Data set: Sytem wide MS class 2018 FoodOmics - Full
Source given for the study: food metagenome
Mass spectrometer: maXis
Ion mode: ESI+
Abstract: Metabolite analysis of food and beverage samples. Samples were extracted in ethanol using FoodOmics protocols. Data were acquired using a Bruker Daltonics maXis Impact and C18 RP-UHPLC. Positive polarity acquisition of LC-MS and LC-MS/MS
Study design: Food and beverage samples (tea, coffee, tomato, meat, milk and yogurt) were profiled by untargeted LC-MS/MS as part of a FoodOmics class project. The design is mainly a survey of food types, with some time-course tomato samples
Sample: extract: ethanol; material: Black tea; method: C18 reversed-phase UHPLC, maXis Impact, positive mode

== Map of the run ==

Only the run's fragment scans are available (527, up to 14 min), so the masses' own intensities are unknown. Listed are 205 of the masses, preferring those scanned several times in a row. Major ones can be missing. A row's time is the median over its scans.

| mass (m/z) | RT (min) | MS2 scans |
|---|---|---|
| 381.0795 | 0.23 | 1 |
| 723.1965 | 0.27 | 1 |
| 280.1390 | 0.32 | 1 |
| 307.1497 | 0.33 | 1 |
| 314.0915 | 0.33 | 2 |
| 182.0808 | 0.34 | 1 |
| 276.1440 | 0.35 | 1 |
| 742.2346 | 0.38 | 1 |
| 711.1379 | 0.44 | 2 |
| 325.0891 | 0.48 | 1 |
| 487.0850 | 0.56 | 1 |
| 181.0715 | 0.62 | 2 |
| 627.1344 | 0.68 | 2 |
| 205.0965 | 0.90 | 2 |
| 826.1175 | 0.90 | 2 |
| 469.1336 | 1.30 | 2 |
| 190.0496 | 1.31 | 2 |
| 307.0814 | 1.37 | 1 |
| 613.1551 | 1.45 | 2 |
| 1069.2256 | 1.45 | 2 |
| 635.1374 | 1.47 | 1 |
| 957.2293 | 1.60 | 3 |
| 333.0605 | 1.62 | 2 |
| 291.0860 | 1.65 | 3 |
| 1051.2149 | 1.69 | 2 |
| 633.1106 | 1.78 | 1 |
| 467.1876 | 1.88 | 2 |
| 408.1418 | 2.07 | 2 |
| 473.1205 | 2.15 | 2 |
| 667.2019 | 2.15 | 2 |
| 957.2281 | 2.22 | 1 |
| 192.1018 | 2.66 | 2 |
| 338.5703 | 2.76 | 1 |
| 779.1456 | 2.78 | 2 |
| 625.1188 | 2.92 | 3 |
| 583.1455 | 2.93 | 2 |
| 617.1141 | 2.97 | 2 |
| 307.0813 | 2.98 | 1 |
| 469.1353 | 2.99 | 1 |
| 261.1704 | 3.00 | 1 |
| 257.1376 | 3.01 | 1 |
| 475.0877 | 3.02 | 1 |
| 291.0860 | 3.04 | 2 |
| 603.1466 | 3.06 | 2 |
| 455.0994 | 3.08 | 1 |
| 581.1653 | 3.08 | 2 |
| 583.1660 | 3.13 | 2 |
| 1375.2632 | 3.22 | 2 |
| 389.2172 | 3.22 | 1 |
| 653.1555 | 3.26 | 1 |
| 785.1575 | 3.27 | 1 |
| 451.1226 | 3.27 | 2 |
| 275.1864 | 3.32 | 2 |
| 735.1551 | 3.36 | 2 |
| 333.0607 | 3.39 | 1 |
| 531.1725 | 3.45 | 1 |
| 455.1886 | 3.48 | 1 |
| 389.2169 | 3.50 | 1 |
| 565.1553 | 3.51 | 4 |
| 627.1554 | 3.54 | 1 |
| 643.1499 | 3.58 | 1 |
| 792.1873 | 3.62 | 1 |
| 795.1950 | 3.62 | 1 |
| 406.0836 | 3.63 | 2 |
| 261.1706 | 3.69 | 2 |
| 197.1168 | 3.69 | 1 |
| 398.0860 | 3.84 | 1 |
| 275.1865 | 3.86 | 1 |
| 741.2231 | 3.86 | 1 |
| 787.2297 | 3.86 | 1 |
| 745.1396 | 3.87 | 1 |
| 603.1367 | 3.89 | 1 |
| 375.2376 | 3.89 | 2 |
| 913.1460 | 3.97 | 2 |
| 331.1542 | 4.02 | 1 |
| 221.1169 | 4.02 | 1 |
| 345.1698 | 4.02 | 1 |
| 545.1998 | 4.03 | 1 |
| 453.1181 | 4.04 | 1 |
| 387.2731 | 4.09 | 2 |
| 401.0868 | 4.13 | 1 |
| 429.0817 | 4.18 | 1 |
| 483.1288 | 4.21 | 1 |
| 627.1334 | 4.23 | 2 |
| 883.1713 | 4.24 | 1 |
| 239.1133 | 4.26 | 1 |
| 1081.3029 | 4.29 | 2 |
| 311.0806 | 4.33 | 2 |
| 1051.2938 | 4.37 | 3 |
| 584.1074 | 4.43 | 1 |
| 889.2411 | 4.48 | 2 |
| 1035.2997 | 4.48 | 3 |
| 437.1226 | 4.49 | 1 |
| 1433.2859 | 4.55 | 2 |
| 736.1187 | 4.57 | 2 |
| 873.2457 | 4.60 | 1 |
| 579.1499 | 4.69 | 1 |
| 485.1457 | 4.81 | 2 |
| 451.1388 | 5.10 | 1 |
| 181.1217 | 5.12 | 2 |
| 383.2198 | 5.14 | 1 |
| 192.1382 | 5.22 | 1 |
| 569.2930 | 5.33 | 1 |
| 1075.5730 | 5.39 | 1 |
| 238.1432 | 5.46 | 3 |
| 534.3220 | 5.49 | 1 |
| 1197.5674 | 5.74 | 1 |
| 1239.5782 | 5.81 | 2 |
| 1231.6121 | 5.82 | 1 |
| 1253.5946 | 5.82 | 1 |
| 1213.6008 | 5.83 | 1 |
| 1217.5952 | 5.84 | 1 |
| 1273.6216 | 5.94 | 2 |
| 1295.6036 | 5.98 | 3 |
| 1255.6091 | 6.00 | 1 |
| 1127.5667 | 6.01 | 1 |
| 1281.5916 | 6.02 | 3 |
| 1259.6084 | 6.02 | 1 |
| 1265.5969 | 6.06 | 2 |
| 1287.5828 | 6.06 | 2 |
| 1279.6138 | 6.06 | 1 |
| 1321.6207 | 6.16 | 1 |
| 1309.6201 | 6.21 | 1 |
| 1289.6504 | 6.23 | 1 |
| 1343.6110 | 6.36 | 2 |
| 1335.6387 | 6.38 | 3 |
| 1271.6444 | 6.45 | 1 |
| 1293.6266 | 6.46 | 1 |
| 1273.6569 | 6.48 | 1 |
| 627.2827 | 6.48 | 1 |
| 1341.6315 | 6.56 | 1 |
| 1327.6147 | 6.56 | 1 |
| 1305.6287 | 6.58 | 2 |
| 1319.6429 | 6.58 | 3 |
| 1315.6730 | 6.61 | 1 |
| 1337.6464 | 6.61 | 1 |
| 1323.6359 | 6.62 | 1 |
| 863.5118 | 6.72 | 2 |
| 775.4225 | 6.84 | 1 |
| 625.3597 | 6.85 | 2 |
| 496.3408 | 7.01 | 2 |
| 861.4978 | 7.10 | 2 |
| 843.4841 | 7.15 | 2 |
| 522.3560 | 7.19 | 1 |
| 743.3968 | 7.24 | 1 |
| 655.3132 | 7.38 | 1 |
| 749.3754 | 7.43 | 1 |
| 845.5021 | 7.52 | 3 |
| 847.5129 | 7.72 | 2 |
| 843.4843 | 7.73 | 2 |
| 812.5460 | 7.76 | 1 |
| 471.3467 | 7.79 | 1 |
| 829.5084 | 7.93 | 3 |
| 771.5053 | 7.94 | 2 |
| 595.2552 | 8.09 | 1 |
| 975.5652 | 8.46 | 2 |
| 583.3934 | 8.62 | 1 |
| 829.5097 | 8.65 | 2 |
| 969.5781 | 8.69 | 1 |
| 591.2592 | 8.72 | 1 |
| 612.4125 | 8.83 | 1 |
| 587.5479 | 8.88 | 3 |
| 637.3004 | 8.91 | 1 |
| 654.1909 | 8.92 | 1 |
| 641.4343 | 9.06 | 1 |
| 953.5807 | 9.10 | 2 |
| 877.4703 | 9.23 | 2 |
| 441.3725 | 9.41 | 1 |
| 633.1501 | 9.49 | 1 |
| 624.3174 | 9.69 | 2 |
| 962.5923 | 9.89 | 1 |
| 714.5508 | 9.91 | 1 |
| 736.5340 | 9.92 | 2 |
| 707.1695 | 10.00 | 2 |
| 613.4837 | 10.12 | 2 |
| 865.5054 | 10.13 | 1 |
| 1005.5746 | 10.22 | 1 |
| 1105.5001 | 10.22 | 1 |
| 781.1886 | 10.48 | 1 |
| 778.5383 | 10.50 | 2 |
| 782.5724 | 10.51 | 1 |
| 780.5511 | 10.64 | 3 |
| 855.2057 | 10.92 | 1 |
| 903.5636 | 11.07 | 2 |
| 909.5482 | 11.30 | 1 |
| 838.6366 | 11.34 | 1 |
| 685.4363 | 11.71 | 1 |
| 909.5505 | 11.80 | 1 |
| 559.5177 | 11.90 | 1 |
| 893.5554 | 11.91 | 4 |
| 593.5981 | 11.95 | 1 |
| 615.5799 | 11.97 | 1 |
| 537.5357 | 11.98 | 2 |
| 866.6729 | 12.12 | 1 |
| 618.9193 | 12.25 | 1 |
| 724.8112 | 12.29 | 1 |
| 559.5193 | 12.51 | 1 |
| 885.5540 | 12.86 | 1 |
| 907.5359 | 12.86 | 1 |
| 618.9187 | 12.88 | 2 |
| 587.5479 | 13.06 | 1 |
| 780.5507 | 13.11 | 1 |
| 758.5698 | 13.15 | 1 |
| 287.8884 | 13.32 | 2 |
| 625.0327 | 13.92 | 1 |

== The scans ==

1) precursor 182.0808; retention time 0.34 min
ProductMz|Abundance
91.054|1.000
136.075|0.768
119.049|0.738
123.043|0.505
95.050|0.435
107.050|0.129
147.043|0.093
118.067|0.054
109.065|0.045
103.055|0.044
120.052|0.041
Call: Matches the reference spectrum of Tyrosine. Formula C9H11NO3, ion [M+H]+, structure NC(Cc1ccc(O)cc1)C(=O)O. (Organic acids and derivatives / Carboxylic acids and derivatives).
Peak assignments:
  147.043 C9H7O2+ (loss of H2O + NH3)
  136.075 C8H10NO+ tyrosine immonium
  123.043 C7H7O2+ (loss of C2H5NO)
  119.049 C8H7O+ (loss of CH5NO2)
  95.050 C6H7O+ (loss of C3H5NO2)
  91.054 C7H7+ benzyl/tropylium

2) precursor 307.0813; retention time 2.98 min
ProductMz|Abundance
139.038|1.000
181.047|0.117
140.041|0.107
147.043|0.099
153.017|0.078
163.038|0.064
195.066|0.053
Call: C15H14O7, [M+H]+: Epigallocatechin or an isomer (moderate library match). Oc1cc(O)c2c(c1)OC(c1cc(O)c(O)c(O)c1)C(O)C2. Belongs to Flavonoids.
Peak assignments:
  163.038 C9H7O3+
  139.038 C7H7O3+

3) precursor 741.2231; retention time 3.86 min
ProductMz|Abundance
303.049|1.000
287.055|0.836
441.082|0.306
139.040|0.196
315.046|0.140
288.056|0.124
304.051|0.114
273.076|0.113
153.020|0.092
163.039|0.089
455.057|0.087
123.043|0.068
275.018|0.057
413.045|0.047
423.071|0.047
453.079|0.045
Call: [M+H]+ of C33H40O19; probably Kaempferol-3-Glucoside-2''-Rhamnoside-7-Rhamnoside, CC1OC(Oc2cc(O)c3c(=O)c(OC4OC(CO)C(O)C(O)C4OC4OC(C)C(O)C(O)C4O)c(-c4ccc(O)cc4)oc3c2)C(O)C(O)C1O or a near isomer. Likely class: Flavonoids.
Peak assignments:
  441.082 C22H17O10+
  303.049 C15H11O7+
  287.055 C15H11O6+
  275.018 C13H7O7+
  273.076 C15H13O5+
  163.039 C9H7O3+
  123.043 C7H7O2+

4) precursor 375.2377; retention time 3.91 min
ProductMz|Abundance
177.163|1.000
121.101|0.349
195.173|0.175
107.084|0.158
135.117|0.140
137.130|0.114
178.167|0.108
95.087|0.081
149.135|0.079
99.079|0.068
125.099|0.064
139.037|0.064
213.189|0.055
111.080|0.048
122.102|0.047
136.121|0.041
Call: [M+H]+ of Linarionoside B (C19H34O7); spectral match. CC1=C(CCC(C)OC2OC(CO)C(O)C(O)C2O)C(C)(C)CC(O)C1 Regioisomers cannot be ruled out by MS2. Compound class: Fatty Acyls.
Peak assignments:
  177.163 C13H21+
  135.117 C10H15+
  121.101 C9H13+
  111.080 C7H11O+

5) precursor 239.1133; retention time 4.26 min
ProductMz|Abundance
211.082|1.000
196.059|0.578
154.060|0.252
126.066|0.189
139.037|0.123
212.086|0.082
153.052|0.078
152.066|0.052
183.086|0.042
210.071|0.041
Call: [M+H]+ of C10H14N4O3; best candidate, uncertain: 8-Ethoxycaffeine, CCOc1nc2c(c(=O)n(C)c(=O)n2C)n1C. Likely class: Imidazopyrimidines.
Peak assignments:
  211.082 C8H11N4O3+ (loss of C2H4)
  196.059 C7H8N4O3+•
  154.060 C6H8N3O2+ (loss of C4H7NO)
  139.037 C5H5N3O2+•
  126.066 C5H8N3O+
Candidates for C10H14N4O3 [M+H]+, with the chance of each:
  8-Ethoxycaffeine, CCOc1nc2c(c(=O)n(C)c(=O)n2C)n1C 0.69
  none of these 0.31

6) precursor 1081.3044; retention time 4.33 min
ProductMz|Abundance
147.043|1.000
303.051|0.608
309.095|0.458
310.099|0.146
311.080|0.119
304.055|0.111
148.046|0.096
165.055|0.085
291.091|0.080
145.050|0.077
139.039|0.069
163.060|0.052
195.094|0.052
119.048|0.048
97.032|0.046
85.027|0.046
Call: Tentatively CC1OC(OCC2OC(Oc3c(-c4ccc(O)c(O)c4)oc4cc(O)cc(O)c4c3=O)C(OC(=O)C=Cc3ccc(O)cc3)C(OC3OC(CO)C(O)C(O)C3O)C2O)C(O)C(OC2OC(CO)C(O)C(O)C2O)C1O or a related isomer (C48H56O28, [M+H]+). Likely class: Flavonoids.
Peak assignments:
  309.095 C15H17O7+
  303.051 C15H11O7+
  291.091 C8H19O11+
  163.060 C6H11O5+
  147.043 C9H7O2+
  139.039 C7H7O3+
Candidates for C48H56O28 [M+H]+, with the chance of each:
  CC1OC(OCC2OC(Oc3c(-c4ccc(O)c(O)c4)oc4cc(O)cc(O)c4c3=O)C(OC(=O)C=Cc3ccc(O)cc3)C(OC3OC(CO)C(O)C(O)C3O)C2O)C(O)C(OC2OC(CO)C(O)C(O)C2O)C1O 0.11
  none of these 0.89

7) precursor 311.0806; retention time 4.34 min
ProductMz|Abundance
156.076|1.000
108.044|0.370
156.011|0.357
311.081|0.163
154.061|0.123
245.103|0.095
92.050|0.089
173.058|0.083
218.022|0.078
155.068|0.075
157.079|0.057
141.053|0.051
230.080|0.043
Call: [M+H]+ of C12H14N4O4S, probably Sulfadimethoxine, COc1cc(NS(=O)(=O)c2ccc(N)cc2)nc(OC)n1. Likely class: Benzene and substituted derivatives.
Peak assignments:
  311.081 C12H15N4O4S+ precursor
  245.103 C12H13N4O2+ (loss of H2O2S)
  218.022 C6H8N3O4S+ (loss of C6H7N)
  156.076 C6H10N3O2+
  156.011 C6H6NO2S+
  154.061 C6H8N3O2+
  108.044 C6H6NO+
  92.050 C6H6N+
Candidates for C12H14N4O4S [M+H]+, with the chance of each:
  Sulfadimethoxine, COc1cc(NS(=O)(=O)c2ccc(N)cc2)nc(OC)n1 0.79
  sulphamoprine, COc1cc(OC)nc(NS(=O)(=O)c2ccc(N)cc2)n1 0.09
  Sulfadoxine, COc1ncnc(NS(=O)(=O)c2ccc(N)cc2)c1OC 0.05
  none of these 0.07

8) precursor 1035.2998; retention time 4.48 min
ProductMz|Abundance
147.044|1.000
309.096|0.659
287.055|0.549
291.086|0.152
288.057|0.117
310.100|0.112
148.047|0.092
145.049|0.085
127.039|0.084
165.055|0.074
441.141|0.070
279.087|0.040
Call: Tentatively CC1OC(OCC2OC(Oc3c(-c4ccc(O)cc4)oc4cc(O)cc(O)c4c3=O)C(OC(=O)C=Cc3ccc(O)cc3)C(OC3OCC(O)C(O)C3O)C2O)C(O)C(OC2OC(CO)C(O)C(O)C2O)C1O or a related isomer (C47H54O26, [M+H]+). Likely class: Flavonoids.
Peak assignments:
  441.141 C13H29O16+
  309.096 C15H17O7+
  291.086 C15H15O6+
  287.055 C15H11O6+
  279.087 C14H15O6+
  165.055 C9H9O3+
  147.044 C9H7O2+
  145.049 C6H9O4+
  127.039 C6H7O3+
Candidates for C47H54O26 [M+H]+, with the chance of each:
  CC1OC(OCC2OC(Oc3c(-c4ccc(O)cc4)oc4cc(O)cc(O)c4c3=O)C(OC(=O)C=Cc3ccc(O)cc3)C(OC3OCC(O)C(O)C3O)C2O)C(O)C(OC2OC(CO)C(O)C(O)C2O)C1O 0.40
  CC1OC(OCC2OC(Oc3c(-c4ccc(O)cc4)oc4cc(O)cc(O)c4c3=O)C(OC(=O)C=Cc3ccc(O)cc3)C(OC3OC(CO)C(O)C(O)C3O)C2O)C(O)C(OC2OCC(O)C(O)C2O)C1O (in silico) 0.04
  none of these 0.56

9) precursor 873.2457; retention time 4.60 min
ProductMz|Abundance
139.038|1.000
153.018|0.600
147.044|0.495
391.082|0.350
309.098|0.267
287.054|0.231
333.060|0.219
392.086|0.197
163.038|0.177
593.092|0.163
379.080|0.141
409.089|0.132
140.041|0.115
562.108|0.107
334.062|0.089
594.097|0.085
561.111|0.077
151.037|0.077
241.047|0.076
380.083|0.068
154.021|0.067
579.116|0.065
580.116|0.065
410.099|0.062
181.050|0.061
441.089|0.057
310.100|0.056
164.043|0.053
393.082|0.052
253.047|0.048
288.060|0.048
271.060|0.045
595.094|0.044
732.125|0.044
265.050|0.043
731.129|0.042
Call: Tentatively CC1OC(Oc2cc(O)c3c(=O)c(OC4OCC(O)C(O)C4OC4OC(COC(=O)C=Cc5ccc(O)cc5)C(O)C(O)C4O)c(-c4ccc(O)cc4)oc3c2)C(O)C(O)C1O or a related isomer (C41H44O21, [M+H]+). Likely class: Flavonoids.
Peak assignments:
  593.092 C29H21O14+
  579.116 C22H27O18+
  562.108 C29H22O12+•
  409.089 C22H17O8+
  393.082 C18H17O10+
  392.086 C22H16O7+•
  391.082 C22H15O7+
  379.080 C21H15O7+
  333.060 C16H13O8+
  309.098 C15H17O7+
  287.054 C15H11O6+
  271.060 C15H11O5+
  265.050 C16H9O4+
  181.050 C9H9O4+
  163.038 C9H7O3+
  153.018 C7H5O4+
  147.044 C9H7O2+
  139.038 C7H7O3+

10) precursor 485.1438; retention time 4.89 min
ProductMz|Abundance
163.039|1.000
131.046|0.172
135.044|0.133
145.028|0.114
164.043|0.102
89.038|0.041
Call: Tentatively O=C(C=Cc1ccccc1)OC1CC(O)(C(=O)O)CC(OC(=O)C=Cc2ccc(O)c(O)c2)C1O or a related isomer (C25H24O10, [M+H]+). Likely class: Organooxygen compounds.
Peak assignments:
  163.039 C9H7O3+
  145.028 C9H5O2+
  135.044 C8H7O2+
  89.038 C7H5+
Candidates for C25H24O10 [M+H]+, with the chance of each:
  O=C(C=Cc1ccccc1)OC1CC(O)(C(=O)O)CC(OC(=O)C=Cc2ccc(O)c(O)c2)C1O 0.36
  O=C(C=Cc1ccc(O)c(O)c1)OC1CC(O)(C(=O)O)CC(O)C1OC(=O)C=Cc1ccccc1 (in silico) 0.06
  O=C(C=Cc1ccccc1)OC1CC(O)(C(=O)O)CC(O)C1OC(=O)C=Cc1ccc(O)c(O)c1 (in silico) 0.06
  none of these 0.52

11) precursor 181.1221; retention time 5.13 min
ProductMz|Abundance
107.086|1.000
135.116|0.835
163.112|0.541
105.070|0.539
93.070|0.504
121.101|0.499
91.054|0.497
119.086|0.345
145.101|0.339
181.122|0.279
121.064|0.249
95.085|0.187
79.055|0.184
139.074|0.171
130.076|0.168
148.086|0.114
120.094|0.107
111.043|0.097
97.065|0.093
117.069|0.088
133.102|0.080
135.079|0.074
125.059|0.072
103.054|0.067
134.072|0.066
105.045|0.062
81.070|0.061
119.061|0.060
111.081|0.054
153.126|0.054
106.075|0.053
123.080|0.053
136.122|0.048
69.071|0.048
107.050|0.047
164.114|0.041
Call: Tentative: Dihydroactinidiolide (C11H16O2, [M+H]+), CC1(C)CCCC2(C)OC(=O)C=C12, or a close isomer. Belongs to Organoheterocyclic compounds > Benzofurans.
Peak assignments:
  181.122 C11H17O2+ precursor
  163.112 C11H15O+ (loss of H2O)
  145.101 C11H13+ (loss of 2 H2O)
  139.074 C8H11O2+ (loss of C3H6)
  135.116 C10H15+ (loss of CH2O2)
  125.059 C7H9O2+ (loss of C4H8)
  123.080 C8H11O+ (loss of C3H6O)
  121.101 C9H13+ (loss of C2H4O2)
  121.064 C8H9O+ (loss of C3H8O)
  119.086 C9H11+ (loss of C2H6O2)
  117.069 C9H9+
  111.043 C6H7O2+ (loss of C5H10)
  107.086 C8H11+ (loss of C3H6O2)
  105.070 C8H9+ (loss of C3H8O2)
  103.054 C8H7+
  97.065 C6H9O+ (loss of C5H8O)
  95.085 C7H11+ (loss of C4H6O2)
  93.070 C7H9+ (loss of C4H8O2)
  91.054 C7H7+ (loss of C4H10O2)
  81.070 C6H9+
  79.055 C6H7+

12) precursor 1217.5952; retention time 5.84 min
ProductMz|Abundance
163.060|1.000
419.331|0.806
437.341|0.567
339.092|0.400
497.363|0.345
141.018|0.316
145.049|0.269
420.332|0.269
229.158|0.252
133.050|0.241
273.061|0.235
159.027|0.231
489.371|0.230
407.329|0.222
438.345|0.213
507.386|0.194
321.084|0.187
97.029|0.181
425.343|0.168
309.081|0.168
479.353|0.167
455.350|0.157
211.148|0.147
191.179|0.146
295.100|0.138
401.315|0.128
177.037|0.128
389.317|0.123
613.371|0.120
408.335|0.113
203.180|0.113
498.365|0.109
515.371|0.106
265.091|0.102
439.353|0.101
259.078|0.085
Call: Tentatively Chakasaponins I, CC=C(C)C(=O)OC1C(OC(C)=O)C2(CO)C(O)CC3(C)C(=CCC4C5(C)CCC(OC6OC(C(=O)O)C(O)C(OC7OCC(O)C(O)C7OC7OCC(O)C(O)C7O)C6OC6OC(CO)C(O)C(O)C6O)C(C)(C)C5CCC43C)C2CC1(C)C or a related isomer (C59H92O26, [M+H]+).
Peak assignments:
  515.371 C32H51O5+
  507.386 C27H55O8+
  497.363 C32H49O4+
  489.371 C34H49O2+
  479.353 C32H47O3+
  455.350 C30H47O3+
  437.341 C30H45O2+
  425.343 C29H45O2+
  419.331 C30H43O+
  407.329 C29H43O+
  339.092 C12H19O11+
  309.081 C11H17O10+
  273.061 C11H13O8+
  265.091 C10H17O8+
  229.158 C16H21O+
  211.148 C16H19+
  203.180 C15H23+
  191.179 C14H23+
  163.060 C6H11O5+
  145.049 C6H9O4+
  141.018 C6H5O4+
  133.050 C5H9O4+
  97.029 C5H5O2+
Candidates for C59H92O26 [M+H]+, with the chance of each:
  Chakasaponins I, CC=C(C)C(=O)OC1C(OC(C)=O)C2(CO)C(O)CC3(C)C(=CCC4C5(C)CCC(OC6OC(C(=O)O)C(O)C(OC7OCC(O)C(O)C7OC7OCC(O)C(O)C7O)C6OC6OC(CO)C(O)C(O)C6O)C(C)(C)C5CCC43C)C2CC1(C)C 0.13
  CC=C(C)C(=O)OC1C(OC(C)=O)C(C)(C)CC2C3=CCC4C5(C)CCC(OC6OC(C(=O)O)C(O)C(OC7OCC(O)C(O)C7OC7OCC(O)C(O)C7O)C6OC6OC(CO)C(O)C(O)C6O)C(C)(C)C5CCC4(C)C3(C)CC(O)C21CO 0.07
  CC=C(C)C(=O)OC1C(O)C2(COC(C)=O)C(O)CC3(C)C(=CCC4C5(C)CCC(OC6OC(C(=O)O)C(O)C(OC7OCC(O)C(O)C7OC7OCC(O)C(O)C7O)C6OC6OC(CO)C(O)C(O)C6O)C(C)(C)C5CCC43C)C2CC1(C)C 0.05
  none of these 0.75

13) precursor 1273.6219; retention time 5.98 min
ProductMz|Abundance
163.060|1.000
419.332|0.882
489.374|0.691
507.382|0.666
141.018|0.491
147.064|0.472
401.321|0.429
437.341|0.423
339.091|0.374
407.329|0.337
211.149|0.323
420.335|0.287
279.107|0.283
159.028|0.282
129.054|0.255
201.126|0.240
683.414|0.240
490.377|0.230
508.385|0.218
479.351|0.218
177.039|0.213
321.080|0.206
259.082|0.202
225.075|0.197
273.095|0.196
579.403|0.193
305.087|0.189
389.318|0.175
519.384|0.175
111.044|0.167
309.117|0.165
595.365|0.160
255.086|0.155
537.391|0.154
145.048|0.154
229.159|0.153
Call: Tentatively Floratheasaponin H, CC=C(C)C(=O)OC1C(OC(C)=O)C2(CO)C(OC(C)=O)CC3(C)C(=CCC4C5(C)CCC(OC6OC(C(=O)O)C(O)C(OC7OCC(O)C(O)C7OC7OC(C)C(O)C(O)C7O)C6OC6OC(CO)C(O)C(O)C6O)C(C)(C)C5CCC43C)C2CC1(C)C or a related isomer (C62H96O27, [M+H]+). Likely class: Prenol lipids.
Peak assignments:
  519.384 C35H51O3+
  507.382 C34H51O3+
  489.374 C34H49O2+
  479.351 C32H47O3+
  437.341 C30H45O2+
  407.329 C29H43O+
  401.321 C30H41+
  389.318 C29H41+
  339.091 C12H19O11+
  321.080 C12H17O10+
  309.117 C12H21O9+
  305.087 C12H17O9+
  279.107 C11H19O8+
  273.095 C12H17O7+
  259.082 C11H15O7+
  255.086 C12H15O6+
  229.159 C16H21O+
  225.075 C11H13O5+
  211.149 C16H19+
  201.126 C14H17O+
  177.039 C6H9O6+
  163.060 C6H11O5+
  159.028 C6H7O5+
  147.064 C6H11O4+
  145.048 C6H9O4+
  141.018 C6H5O4+
  129.054 C6H9O3+
  111.044 C6H7O2+

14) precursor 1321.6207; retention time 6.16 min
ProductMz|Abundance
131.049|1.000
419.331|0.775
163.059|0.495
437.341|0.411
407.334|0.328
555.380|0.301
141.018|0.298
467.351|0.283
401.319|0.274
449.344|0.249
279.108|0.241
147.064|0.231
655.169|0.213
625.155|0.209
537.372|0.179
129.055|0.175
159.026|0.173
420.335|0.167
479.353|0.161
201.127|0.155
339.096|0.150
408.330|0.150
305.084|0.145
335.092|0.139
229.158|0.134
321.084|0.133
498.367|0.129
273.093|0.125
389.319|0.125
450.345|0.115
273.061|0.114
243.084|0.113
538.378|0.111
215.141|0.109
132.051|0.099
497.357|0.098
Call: Tentatively Assamsaponin J, CC(=O)OC1C(OC(=O)C=Cc2ccccc2)C2(CO)C(OC(C)=O)CC3(C)C(=CCC4C5(C)CCC(OC6OC(C(=O)O)C(O)C(OC7OCC(O)C(O)C7OC7OC(C)C(O)C(O)C7O)C6OC6OC(CO)C(O)C(O)C6O)C(C)(C)C5CCC43C)C2CC1(C)C or a related isomer (C66H96O27, [M+H]+). Likely class: Prenol lipids.
Peak assignments:
  498.367 C32H50O4+•
  479.353 C32H47O3+
  467.351 C31H47O3+
  449.344 C24H49O7+
  437.341 C30H45O2+
  419.331 C30H43O+
  407.334 C22H47O6+
  401.319 C30H41+
  389.319 C29H41+
  335.092 C20H15O5+
  279.108 C11H19O8+
  273.061 C11H13O8+
  229.158 C16H21O+
  215.141 C15H19O+
  201.127 C14H17O+
  163.059 C6H11O5+
  147.064 C6H11O4+
  141.018 C6H5O4+
  131.049 C9H7O+
  129.055 C6H9O3+
Candidates for C66H96O27 [M+H]+, with the chance of each:
  Assamsaponin J, CC(=O)OC1C(OC(=O)C=Cc2ccccc2)C2(CO)C(OC(C)=O)CC3(C)C(=CCC4C5(C)CCC(OC6OC(C(=O)O)C(O)C(OC7OCC(O)C(O)C7OC7OC(C)C(O)C(O)C7O)C6OC6OC(CO)C(O)C(O)C6O)C(C)(C)C5CCC43C)C2CC1(C)C 0.35
  none of these 0.65

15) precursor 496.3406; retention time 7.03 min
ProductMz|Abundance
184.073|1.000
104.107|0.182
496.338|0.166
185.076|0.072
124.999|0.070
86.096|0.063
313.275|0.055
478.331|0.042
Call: LPC 16:0, C24H50NO7P, [M+H]+; lysophosphatidylcholine by its class-specific fragments.
Peak assignments:
  496.338 C24H51NO7P+ precursor
  184.073 C5H15NO4P+
  124.999 C2H6O4P+
  104.107 C5H14NO+
  86.096 C5H12N+

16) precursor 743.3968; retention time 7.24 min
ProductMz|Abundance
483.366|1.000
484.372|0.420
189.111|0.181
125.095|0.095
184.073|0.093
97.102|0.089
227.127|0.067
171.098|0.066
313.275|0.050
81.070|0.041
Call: A weak lead: PI 25:1;O2, C34H63O15P, [M+H]+.
Peak assignments:
  483.366 C28H51O6+
  227.127 C12H19O4+
  189.111 C9H17O4+
  97.102 C7H13+
  81.070 C6H9+

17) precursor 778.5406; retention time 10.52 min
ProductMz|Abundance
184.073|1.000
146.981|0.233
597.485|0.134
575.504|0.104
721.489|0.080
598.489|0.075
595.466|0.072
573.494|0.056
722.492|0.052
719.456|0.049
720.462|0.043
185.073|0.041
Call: [M+H]+ of PC 36:6, C44H76NO8P.
Peak assignments:
  720.462 C40H67NO8P+ (loss of C4H10)
  595.466 C32H68O7P+
  575.504 C37H67O4+
  184.073 C5H15NO4P+

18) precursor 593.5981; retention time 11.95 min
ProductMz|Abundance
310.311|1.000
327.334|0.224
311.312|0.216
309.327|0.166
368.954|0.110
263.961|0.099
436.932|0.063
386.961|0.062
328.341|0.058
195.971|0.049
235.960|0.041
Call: [M+H]+ of C38H76N2O2; probably CCCCCCCCCCCCCCCCCC(=O)NCCNC(=O)CCCCCCCCCCCCCCCCC or a near isomer. Likely class: Fatty Acyls.
Peak assignments:
  327.334 C20H43N2O+
  310.311 C20H40NO+
  309.327 C20H41N2+

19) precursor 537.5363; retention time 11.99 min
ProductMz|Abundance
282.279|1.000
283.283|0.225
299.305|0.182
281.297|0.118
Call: Tentatively N-[2-(hexadecanoylamino)ethyl]hexadecanamide, CCCCCCCCCCCCCCCC(=O)NCCNC(=O)CCCCCCCCCCCCCCC or a related isomer (C34H68N2O2, [M+H]+). Likely class: Fatty Acyls.
Peak assignments:
  299.305 C18H39N2O+
  282.279 C18H36NO+

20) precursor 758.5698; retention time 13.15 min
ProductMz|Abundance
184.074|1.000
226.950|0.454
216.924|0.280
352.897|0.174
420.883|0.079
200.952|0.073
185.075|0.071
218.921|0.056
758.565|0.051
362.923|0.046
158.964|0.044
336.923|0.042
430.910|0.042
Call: phosphatidylcholine; PC 34:2; C42H80NO8P; [M+H]+.
Peak assignments:
  758.565 C42H81NO8P+ precursor
  184.074 C5H15NO4P+

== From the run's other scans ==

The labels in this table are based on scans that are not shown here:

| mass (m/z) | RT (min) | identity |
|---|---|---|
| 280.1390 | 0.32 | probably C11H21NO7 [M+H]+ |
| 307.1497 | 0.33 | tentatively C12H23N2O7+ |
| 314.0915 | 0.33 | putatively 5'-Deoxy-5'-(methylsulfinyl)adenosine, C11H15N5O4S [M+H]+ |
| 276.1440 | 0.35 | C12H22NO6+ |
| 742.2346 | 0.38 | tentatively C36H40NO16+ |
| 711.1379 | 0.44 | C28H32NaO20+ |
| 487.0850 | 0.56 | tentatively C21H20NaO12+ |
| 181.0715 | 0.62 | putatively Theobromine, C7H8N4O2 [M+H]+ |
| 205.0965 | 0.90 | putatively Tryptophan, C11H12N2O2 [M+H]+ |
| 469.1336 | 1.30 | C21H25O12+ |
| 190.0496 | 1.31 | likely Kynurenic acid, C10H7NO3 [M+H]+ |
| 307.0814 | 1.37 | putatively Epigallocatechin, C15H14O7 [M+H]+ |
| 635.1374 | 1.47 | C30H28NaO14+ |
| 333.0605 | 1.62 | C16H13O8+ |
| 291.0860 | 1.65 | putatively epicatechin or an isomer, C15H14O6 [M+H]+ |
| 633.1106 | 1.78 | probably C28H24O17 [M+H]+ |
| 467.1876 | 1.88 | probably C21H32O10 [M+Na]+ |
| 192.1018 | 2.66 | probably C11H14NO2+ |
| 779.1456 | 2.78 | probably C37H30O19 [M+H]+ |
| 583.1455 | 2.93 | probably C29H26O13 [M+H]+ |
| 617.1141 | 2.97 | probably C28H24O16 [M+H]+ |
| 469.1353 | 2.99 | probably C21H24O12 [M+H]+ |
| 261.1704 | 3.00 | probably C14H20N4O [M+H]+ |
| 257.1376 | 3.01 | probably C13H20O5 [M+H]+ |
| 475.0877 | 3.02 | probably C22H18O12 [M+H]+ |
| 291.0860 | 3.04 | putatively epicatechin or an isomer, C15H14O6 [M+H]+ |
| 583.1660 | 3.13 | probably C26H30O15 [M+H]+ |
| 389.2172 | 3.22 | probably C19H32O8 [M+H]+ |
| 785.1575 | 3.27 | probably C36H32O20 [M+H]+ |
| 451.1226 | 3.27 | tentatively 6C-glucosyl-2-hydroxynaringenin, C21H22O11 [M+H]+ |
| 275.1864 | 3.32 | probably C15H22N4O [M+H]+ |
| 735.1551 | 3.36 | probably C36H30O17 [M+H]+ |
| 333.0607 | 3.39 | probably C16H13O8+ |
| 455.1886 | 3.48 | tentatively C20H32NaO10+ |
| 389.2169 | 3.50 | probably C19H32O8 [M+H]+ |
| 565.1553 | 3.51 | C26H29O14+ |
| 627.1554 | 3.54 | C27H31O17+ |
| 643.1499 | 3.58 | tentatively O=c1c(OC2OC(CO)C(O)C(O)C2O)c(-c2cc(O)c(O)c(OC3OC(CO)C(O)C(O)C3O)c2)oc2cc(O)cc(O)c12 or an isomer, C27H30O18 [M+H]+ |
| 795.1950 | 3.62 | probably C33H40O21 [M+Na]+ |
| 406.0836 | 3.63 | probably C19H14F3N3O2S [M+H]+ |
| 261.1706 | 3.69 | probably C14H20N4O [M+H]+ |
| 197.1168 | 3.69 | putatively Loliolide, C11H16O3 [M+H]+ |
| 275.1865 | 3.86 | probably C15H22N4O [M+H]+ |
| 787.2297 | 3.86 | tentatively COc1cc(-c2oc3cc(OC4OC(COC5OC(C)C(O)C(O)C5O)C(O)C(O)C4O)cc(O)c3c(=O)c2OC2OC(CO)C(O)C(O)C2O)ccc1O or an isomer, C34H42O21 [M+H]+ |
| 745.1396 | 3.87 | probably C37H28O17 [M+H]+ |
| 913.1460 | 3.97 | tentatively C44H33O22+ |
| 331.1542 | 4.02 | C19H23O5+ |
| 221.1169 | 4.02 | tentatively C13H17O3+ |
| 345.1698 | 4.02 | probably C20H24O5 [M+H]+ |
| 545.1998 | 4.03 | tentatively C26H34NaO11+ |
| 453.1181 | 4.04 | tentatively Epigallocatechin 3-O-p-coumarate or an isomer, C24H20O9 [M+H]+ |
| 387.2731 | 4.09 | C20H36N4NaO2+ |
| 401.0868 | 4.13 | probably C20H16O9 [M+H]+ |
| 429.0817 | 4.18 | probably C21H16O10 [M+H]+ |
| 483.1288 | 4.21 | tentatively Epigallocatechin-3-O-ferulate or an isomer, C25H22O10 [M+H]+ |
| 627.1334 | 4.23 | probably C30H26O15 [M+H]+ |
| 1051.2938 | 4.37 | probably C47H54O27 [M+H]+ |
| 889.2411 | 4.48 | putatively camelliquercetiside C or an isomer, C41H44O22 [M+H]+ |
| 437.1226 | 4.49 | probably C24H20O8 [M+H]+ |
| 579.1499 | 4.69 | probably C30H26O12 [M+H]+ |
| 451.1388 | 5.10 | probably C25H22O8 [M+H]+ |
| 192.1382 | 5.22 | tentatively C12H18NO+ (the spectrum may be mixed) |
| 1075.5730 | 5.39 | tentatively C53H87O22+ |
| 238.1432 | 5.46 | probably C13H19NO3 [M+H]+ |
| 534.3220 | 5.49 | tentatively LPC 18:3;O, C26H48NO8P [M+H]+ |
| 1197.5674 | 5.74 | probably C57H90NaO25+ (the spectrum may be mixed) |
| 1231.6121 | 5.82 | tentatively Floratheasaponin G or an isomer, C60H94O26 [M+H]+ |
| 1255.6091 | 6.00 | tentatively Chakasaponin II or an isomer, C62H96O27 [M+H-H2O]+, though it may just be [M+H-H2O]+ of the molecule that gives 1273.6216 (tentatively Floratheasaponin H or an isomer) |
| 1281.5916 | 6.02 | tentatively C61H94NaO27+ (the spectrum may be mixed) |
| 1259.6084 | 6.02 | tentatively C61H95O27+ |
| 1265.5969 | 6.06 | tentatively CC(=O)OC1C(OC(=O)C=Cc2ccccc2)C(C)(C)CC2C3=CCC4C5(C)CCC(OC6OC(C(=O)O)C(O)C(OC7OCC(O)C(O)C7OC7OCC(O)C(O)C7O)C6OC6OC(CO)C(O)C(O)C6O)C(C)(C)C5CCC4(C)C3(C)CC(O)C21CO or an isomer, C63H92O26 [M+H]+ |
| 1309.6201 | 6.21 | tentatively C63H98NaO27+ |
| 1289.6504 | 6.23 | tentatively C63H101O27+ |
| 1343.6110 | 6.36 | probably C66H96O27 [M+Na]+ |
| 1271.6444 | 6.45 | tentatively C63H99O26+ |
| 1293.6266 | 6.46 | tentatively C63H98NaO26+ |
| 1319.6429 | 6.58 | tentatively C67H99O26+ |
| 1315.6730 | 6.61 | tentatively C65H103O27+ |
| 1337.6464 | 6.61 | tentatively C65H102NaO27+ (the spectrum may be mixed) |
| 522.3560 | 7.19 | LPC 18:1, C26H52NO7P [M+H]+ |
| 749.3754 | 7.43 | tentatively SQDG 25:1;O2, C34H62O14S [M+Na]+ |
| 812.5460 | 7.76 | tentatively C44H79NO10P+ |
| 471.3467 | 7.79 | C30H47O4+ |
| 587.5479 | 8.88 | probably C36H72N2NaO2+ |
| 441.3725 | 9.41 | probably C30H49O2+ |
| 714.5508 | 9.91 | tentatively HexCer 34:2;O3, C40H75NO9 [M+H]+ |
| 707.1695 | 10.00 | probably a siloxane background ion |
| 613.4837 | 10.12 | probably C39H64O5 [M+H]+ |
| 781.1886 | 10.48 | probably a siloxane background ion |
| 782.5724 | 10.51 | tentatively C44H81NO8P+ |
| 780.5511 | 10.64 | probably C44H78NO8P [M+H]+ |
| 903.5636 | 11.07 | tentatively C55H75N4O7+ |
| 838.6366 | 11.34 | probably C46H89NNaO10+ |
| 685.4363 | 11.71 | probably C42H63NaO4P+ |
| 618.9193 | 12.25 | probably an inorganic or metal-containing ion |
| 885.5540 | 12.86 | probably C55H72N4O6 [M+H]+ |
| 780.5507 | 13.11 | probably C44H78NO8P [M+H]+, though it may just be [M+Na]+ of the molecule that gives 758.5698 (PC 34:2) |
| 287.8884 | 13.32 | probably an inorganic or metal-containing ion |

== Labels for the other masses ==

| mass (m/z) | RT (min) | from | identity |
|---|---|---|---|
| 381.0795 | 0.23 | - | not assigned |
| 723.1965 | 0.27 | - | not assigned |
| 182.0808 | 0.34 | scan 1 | putatively Tyrosine, C9H11NO3 [M+H]+ |
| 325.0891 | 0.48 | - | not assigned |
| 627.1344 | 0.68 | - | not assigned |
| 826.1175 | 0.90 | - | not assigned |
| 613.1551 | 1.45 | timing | probably [2M+H]+ of the molecule that gives 307.0814 (putatively Epigallocatechin) |
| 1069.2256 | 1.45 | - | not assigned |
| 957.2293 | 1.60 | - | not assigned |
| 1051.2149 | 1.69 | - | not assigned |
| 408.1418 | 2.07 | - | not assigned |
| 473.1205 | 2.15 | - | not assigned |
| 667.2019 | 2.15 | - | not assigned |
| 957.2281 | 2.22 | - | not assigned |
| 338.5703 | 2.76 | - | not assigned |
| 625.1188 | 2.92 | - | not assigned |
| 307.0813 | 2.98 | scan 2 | tentatively Epigallocatechin or an isomer, C15H14O7 [M+H]+ |
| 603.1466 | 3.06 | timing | probably [2M+Na]+ of the molecule that gives 291.0860 (putatively epicatechin or an isomer) |
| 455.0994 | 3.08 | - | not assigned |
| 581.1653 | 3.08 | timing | probably [2M+H]+ of the molecule that gives 291.0860 (putatively epicatechin or an isomer) |
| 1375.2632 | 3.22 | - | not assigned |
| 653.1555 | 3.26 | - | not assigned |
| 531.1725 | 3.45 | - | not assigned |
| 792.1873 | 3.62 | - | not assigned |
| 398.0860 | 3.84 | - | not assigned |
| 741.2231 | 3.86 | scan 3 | likely Kaempferol-3-Glucoside-2''-Rhamnoside-7-Rhamnoside or an isomer, C33H40O19 [M+H]+ |
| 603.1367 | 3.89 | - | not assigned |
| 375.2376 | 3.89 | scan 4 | putatively Linarionoside B or an isomer, C19H34O7 [M+H]+ |
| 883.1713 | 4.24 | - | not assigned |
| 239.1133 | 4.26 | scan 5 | tentatively 8-Ethoxycaffeine, C10H14N4O3 [M+H]+ |
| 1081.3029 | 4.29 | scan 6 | tentatively CC1OC(OCC2OC(Oc3c(-c4ccc(O)c(O)c4)oc4cc(O)cc(O)c4c3=O)C(OC(=O)C=Cc3ccc(O)cc3)C(OC3OC(CO)C(O)C(O)C3O)C2O)C(O)C(OC2OC(CO)C(O)C(O)C2O)C1O or an isomer, C48H56O28 [M+H]+ |
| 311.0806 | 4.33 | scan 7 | likely Sulfadimethoxine, C12H14N4O4S [M+H]+, often an added standard |
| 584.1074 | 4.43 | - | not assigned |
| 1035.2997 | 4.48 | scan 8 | tentatively CC1OC(OCC2OC(Oc3c(-c4ccc(O)cc4)oc4cc(O)cc(O)c4c3=O)C(OC(=O)C=Cc3ccc(O)cc3)C(OC3OCC(O)C(O)C3O)C2O)C(O)C(OC2OC(CO)C(O)C(O)C2O)C1O or an isomer, C47H54O26 [M+H]+ |
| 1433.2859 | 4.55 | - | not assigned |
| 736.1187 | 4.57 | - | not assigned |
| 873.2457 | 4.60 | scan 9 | tentatively CC1OC(Oc2cc(O)c3c(=O)c(OC4OCC(O)C(O)C4OC4OC(COC(=O)C=Cc5ccc(O)cc5)C(O)C(O)C4O)c(-c4ccc(O)cc4)oc3c2)C(O)C(O)C1O or an isomer, C41H44O21 [M+H]+ |
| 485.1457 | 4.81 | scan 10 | tentatively O=C(C=Cc1ccccc1)OC1CC(O)(C(=O)O)CC(OC(=O)C=Cc2ccc(O)c(O)c2)C1O or an isomer, C25H24O10 [M+H]+ |
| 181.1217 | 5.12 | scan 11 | tentatively Dihydroactinidiolide or an isomer, C11H16O2 [M+H]+ |
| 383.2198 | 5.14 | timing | probably [2M+Na]+ of the molecule that gives 181.1217 (tentatively Dihydroactinidiolide or an isomer) |
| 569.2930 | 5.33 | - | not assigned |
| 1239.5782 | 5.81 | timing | probably [M+Na]+ of the molecule that gives 1217.5952 (tentatively Chakasaponins I or an isomer) |
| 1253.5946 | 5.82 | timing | probably [M+Na]+ of the molecule that gives 1231.6121 (tentatively Floratheasaponin G or an isomer) |
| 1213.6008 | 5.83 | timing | probably [M+H-H2O]+ of the molecule that gives 1231.6121 (tentatively Floratheasaponin G or an isomer) |
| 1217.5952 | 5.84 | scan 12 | tentatively Chakasaponins I or an isomer, C59H92O26 [M+H]+ |
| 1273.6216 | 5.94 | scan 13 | tentatively Floratheasaponin H or an isomer, C62H96O27 [M+H]+ |
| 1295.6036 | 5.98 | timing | probably [M+Na]+ of the molecule that gives 1273.6216 (tentatively Floratheasaponin H or an isomer) |
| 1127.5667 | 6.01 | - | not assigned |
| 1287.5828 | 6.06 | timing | probably [M+Na]+ of the molecule that gives 1265.5969 (C63H92O26) |
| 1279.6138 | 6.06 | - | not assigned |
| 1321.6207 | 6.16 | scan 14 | tentatively Assamsaponin J or an isomer, C66H96O27 [M+H]+ |
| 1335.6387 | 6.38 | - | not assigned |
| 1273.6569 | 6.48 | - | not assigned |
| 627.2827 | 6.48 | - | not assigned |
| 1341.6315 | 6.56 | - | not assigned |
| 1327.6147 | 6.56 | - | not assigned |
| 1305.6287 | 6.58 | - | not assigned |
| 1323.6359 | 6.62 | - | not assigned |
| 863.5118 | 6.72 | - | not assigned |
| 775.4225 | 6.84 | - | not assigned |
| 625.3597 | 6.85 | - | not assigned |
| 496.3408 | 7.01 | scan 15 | LPC 16:0, C24H50NO7P [M+H]+ |
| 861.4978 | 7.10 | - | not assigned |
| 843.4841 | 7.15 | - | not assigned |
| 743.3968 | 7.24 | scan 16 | tentatively PI 25:1;O2, C34H63O15P [M+H]+ |
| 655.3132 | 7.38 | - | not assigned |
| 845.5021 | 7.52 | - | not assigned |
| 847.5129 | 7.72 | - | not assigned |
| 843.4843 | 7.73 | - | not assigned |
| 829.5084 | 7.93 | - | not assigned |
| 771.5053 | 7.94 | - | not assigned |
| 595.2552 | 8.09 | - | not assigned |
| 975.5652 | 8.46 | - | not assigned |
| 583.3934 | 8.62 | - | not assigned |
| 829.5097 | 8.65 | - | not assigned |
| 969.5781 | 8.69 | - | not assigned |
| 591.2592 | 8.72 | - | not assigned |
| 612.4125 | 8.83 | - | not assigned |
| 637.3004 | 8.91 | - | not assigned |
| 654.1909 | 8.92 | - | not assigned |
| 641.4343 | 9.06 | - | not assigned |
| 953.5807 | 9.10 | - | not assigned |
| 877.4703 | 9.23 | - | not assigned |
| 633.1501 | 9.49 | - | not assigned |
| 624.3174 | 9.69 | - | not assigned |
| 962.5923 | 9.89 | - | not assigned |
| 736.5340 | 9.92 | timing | probably [M+Na]+ of the molecule that gives 714.5508 (tentatively HexCer 34:2;O3) |
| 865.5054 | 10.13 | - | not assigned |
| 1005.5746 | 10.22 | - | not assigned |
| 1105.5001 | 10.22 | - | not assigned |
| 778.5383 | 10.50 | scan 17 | PC 36:6, C44H76NO8P [M+H]+ |
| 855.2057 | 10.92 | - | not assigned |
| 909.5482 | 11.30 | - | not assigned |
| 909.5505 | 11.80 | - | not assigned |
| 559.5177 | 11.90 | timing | probably [M+Na]+ of the molecule that gives 537.5357 (tentatively N-[2-(hexadecanoylamino)ethyl]hexadecanamide or an isomer), usually a lab contaminant |
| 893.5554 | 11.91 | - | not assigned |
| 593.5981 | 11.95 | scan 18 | likely CCCCCCCCCCCCCCCCCC(=O)NCCNC(=O)CCCCCCCCCCCCCCCCC or an isomer, C38H76N2O2 [M+H]+, usually a lab contaminant |
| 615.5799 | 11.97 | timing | probably [M+Na]+ of the molecule that gives 593.5981 (C38H76N2O2), usually a lab contaminant |
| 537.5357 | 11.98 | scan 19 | tentatively N-[2-(hexadecanoylamino)ethyl]hexadecanamide or an isomer, C34H68N2O2 [M+H]+, usually a lab contaminant |
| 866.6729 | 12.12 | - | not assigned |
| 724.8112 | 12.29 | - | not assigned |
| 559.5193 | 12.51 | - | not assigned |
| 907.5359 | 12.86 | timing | probably [M+Na]+ of the molecule that gives 885.5540 (C55H72N4O6) |
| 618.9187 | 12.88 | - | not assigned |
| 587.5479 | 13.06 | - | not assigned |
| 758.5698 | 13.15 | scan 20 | PC 34:2, C42H80NO8P [M+H]+ |
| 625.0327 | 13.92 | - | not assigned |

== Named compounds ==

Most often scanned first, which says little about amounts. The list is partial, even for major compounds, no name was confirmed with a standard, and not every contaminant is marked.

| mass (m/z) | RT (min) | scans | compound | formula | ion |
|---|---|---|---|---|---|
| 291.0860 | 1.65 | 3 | putatively epicatechin or an isomer | C15H14O6 | [M+H]+ |
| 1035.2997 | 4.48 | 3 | tentatively CC1OC(OCC2OC(Oc3c(-c4ccc(O)cc4)oc4cc(O)cc(O)c4c3=O)C(OC(=O)C=Cc3ccc(O)cc3)C(OC3OCC(O)C(O)C3O)C2O)C(O)C(OC2OC(CO)C(O)C(O)C2O)C1O or an isomer | C47H54O26 | [M+H]+ |
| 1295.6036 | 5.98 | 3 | tentatively Floratheasaponin H or an isomer | C62H96O27 | probably [M+Na]+ |
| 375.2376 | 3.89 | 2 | putatively Linarionoside B or an isomer | C19H34O7 | [M+H]+ |
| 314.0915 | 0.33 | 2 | putatively 5'-Deoxy-5'-(methylsulfinyl)adenosine | C11H15N5O4S | [M+H]+ |
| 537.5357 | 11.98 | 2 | tentatively N-[2-(hexadecanoylamino)ethyl]hexadecanamide or an isomer, usually a lab contaminant | C34H68N2O2 | [M+H]+ |
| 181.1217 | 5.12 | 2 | tentatively Dihydroactinidiolide or an isomer | C11H16O2 | [M+H]+ |
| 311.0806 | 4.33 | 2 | likely Sulfadimethoxine, often an added standard | C12H14N4O4S | [M+H]+ |
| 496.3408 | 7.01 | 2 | LPC 16:0 | C24H50NO7P | [M+H]+ |
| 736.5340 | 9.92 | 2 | tentatively HexCer 34:2;O3 | C40H75NO9 | probably [M+Na]+ |
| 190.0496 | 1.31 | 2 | likely Kynurenic acid | C10H7NO3 | [M+H]+ |
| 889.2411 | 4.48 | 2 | putatively camelliquercetiside C or an isomer | C41H44O22 | [M+H]+ |
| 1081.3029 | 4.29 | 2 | tentatively CC1OC(OCC2OC(Oc3c(-c4ccc(O)c(O)c4)oc4cc(O)cc(O)c4c3=O)C(OC(=O)C=Cc3ccc(O)cc3)C(OC3OC(CO)C(O)C(O)C3O)C2O)C(O)C(OC2OC(CO)C(O)C(O)C2O)C1O or an isomer | C48H56O28 | [M+H]+ |
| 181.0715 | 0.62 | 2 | putatively Theobromine | C7H8N4O2 | [M+H]+ |
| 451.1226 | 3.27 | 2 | tentatively 6C-glucosyl-2-hydroxynaringenin | C21H22O11 | [M+H]+ |
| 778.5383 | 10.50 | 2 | PC 36:6 | C44H76NO8P | [M+H]+ |
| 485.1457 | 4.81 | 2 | tentatively O=C(C=Cc1ccccc1)OC1CC(O)(C(=O)O)CC(OC(=O)C=Cc2ccc(O)c(O)c2)C1O or an isomer | C25H24O10 | [M+H]+ |
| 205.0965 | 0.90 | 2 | putatively Tryptophan | C11H12N2O2 | [M+H]+ |
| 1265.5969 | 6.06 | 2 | tentatively CC(=O)OC1C(OC(=O)C=Cc2ccccc2)C(C)(C)CC2C3=CCC4C5(C)CCC(OC6OC(C(=O)O)C(O)C(OC7OCC(O)C(O)C7OC7OCC(O)C(O)C7O)C6OC6OC(CO)C(O)C(O)C6O)C(C)(C)C5CCC4(C)C3(C)CC(O)C21CO or an isomer | C63H92O26 | [M+H]+ |
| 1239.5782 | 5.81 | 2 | tentatively Chakasaponins I or an isomer | C59H92O26 | probably [M+Na]+ |
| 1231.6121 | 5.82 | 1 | tentatively Floratheasaponin G or an isomer | C60H94O26 | [M+H]+ |
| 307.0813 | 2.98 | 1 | tentatively Epigallocatechin or an isomer | C15H14O7 | [M+H]+ |
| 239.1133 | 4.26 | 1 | tentatively 8-Ethoxycaffeine | C10H14N4O3 | [M+H]+ |
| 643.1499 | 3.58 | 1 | tentatively O=c1c(OC2OC(CO)C(O)C(O)C2O)c(-c2cc(O)c(O)c(OC3OC(CO)C(O)C(O)C3O)c2)oc2cc(O)cc(O)c12 or an isomer | C27H30O18 | [M+H]+ |
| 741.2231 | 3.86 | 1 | likely Kaempferol-3-Glucoside-2''-Rhamnoside-7-Rhamnoside or an isomer | C33H40O19 | [M+H]+ |
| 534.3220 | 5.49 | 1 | tentatively LPC 18:3;O | C26H48NO8P | [M+H]+ |
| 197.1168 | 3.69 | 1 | putatively Loliolide | C11H16O3 | [M+H]+ |
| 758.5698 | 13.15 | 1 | PC 34:2 | C42H80NO8P | [M+H]+ |
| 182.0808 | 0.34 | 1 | putatively Tyrosine | C9H11NO3 | [M+H]+ |
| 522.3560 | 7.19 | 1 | LPC 18:1 | C26H52NO7P | [M+H]+ |
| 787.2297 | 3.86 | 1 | tentatively COc1cc(-c2oc3cc(OC4OC(COC5OC(C)C(O)C(O)C5O)C(O)C(O)C4O)cc(O)c3c(=O)c2OC2OC(CO)C(O)C(O)C2O)ccc1O or an isomer | C34H42O21 | [M+H]+ |
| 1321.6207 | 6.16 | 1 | tentatively Assamsaponin J or an isomer | C66H96O27 | [M+H]+ |
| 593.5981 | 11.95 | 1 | likely CCCCCCCCCCCCCCCCCC(=O)NCCNC(=O)CCCCCCCCCCCCCCCCC or an isomer, usually a lab contaminant | C38H76N2O2 | [M+H]+ |
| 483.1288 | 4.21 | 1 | tentatively Epigallocatechin-3-O-ferulate or an isomer | C25H22O10 | [M+H]+ |
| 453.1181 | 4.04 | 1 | tentatively Epigallocatechin 3-O-p-coumarate or an isomer | C24H20O9 | [M+H]+ |
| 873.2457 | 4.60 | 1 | tentatively CC1OC(Oc2cc(O)c3c(=O)c(OC4OCC(O)C(O)C4OC4OC(COC(=O)C=Cc5ccc(O)cc5)C(O)C(O)C4O)c(-c4ccc(O)cc4)oc3c2)C(O)C(O)C1O or an isomer | C41H44O21 | [M+H]+ |
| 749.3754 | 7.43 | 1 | tentatively SQDG 25:1;O2 | C34H62O14S | [M+Na]+ |
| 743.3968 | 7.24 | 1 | tentatively PI 25:1;O2 | C34H63O15P | [M+H]+ |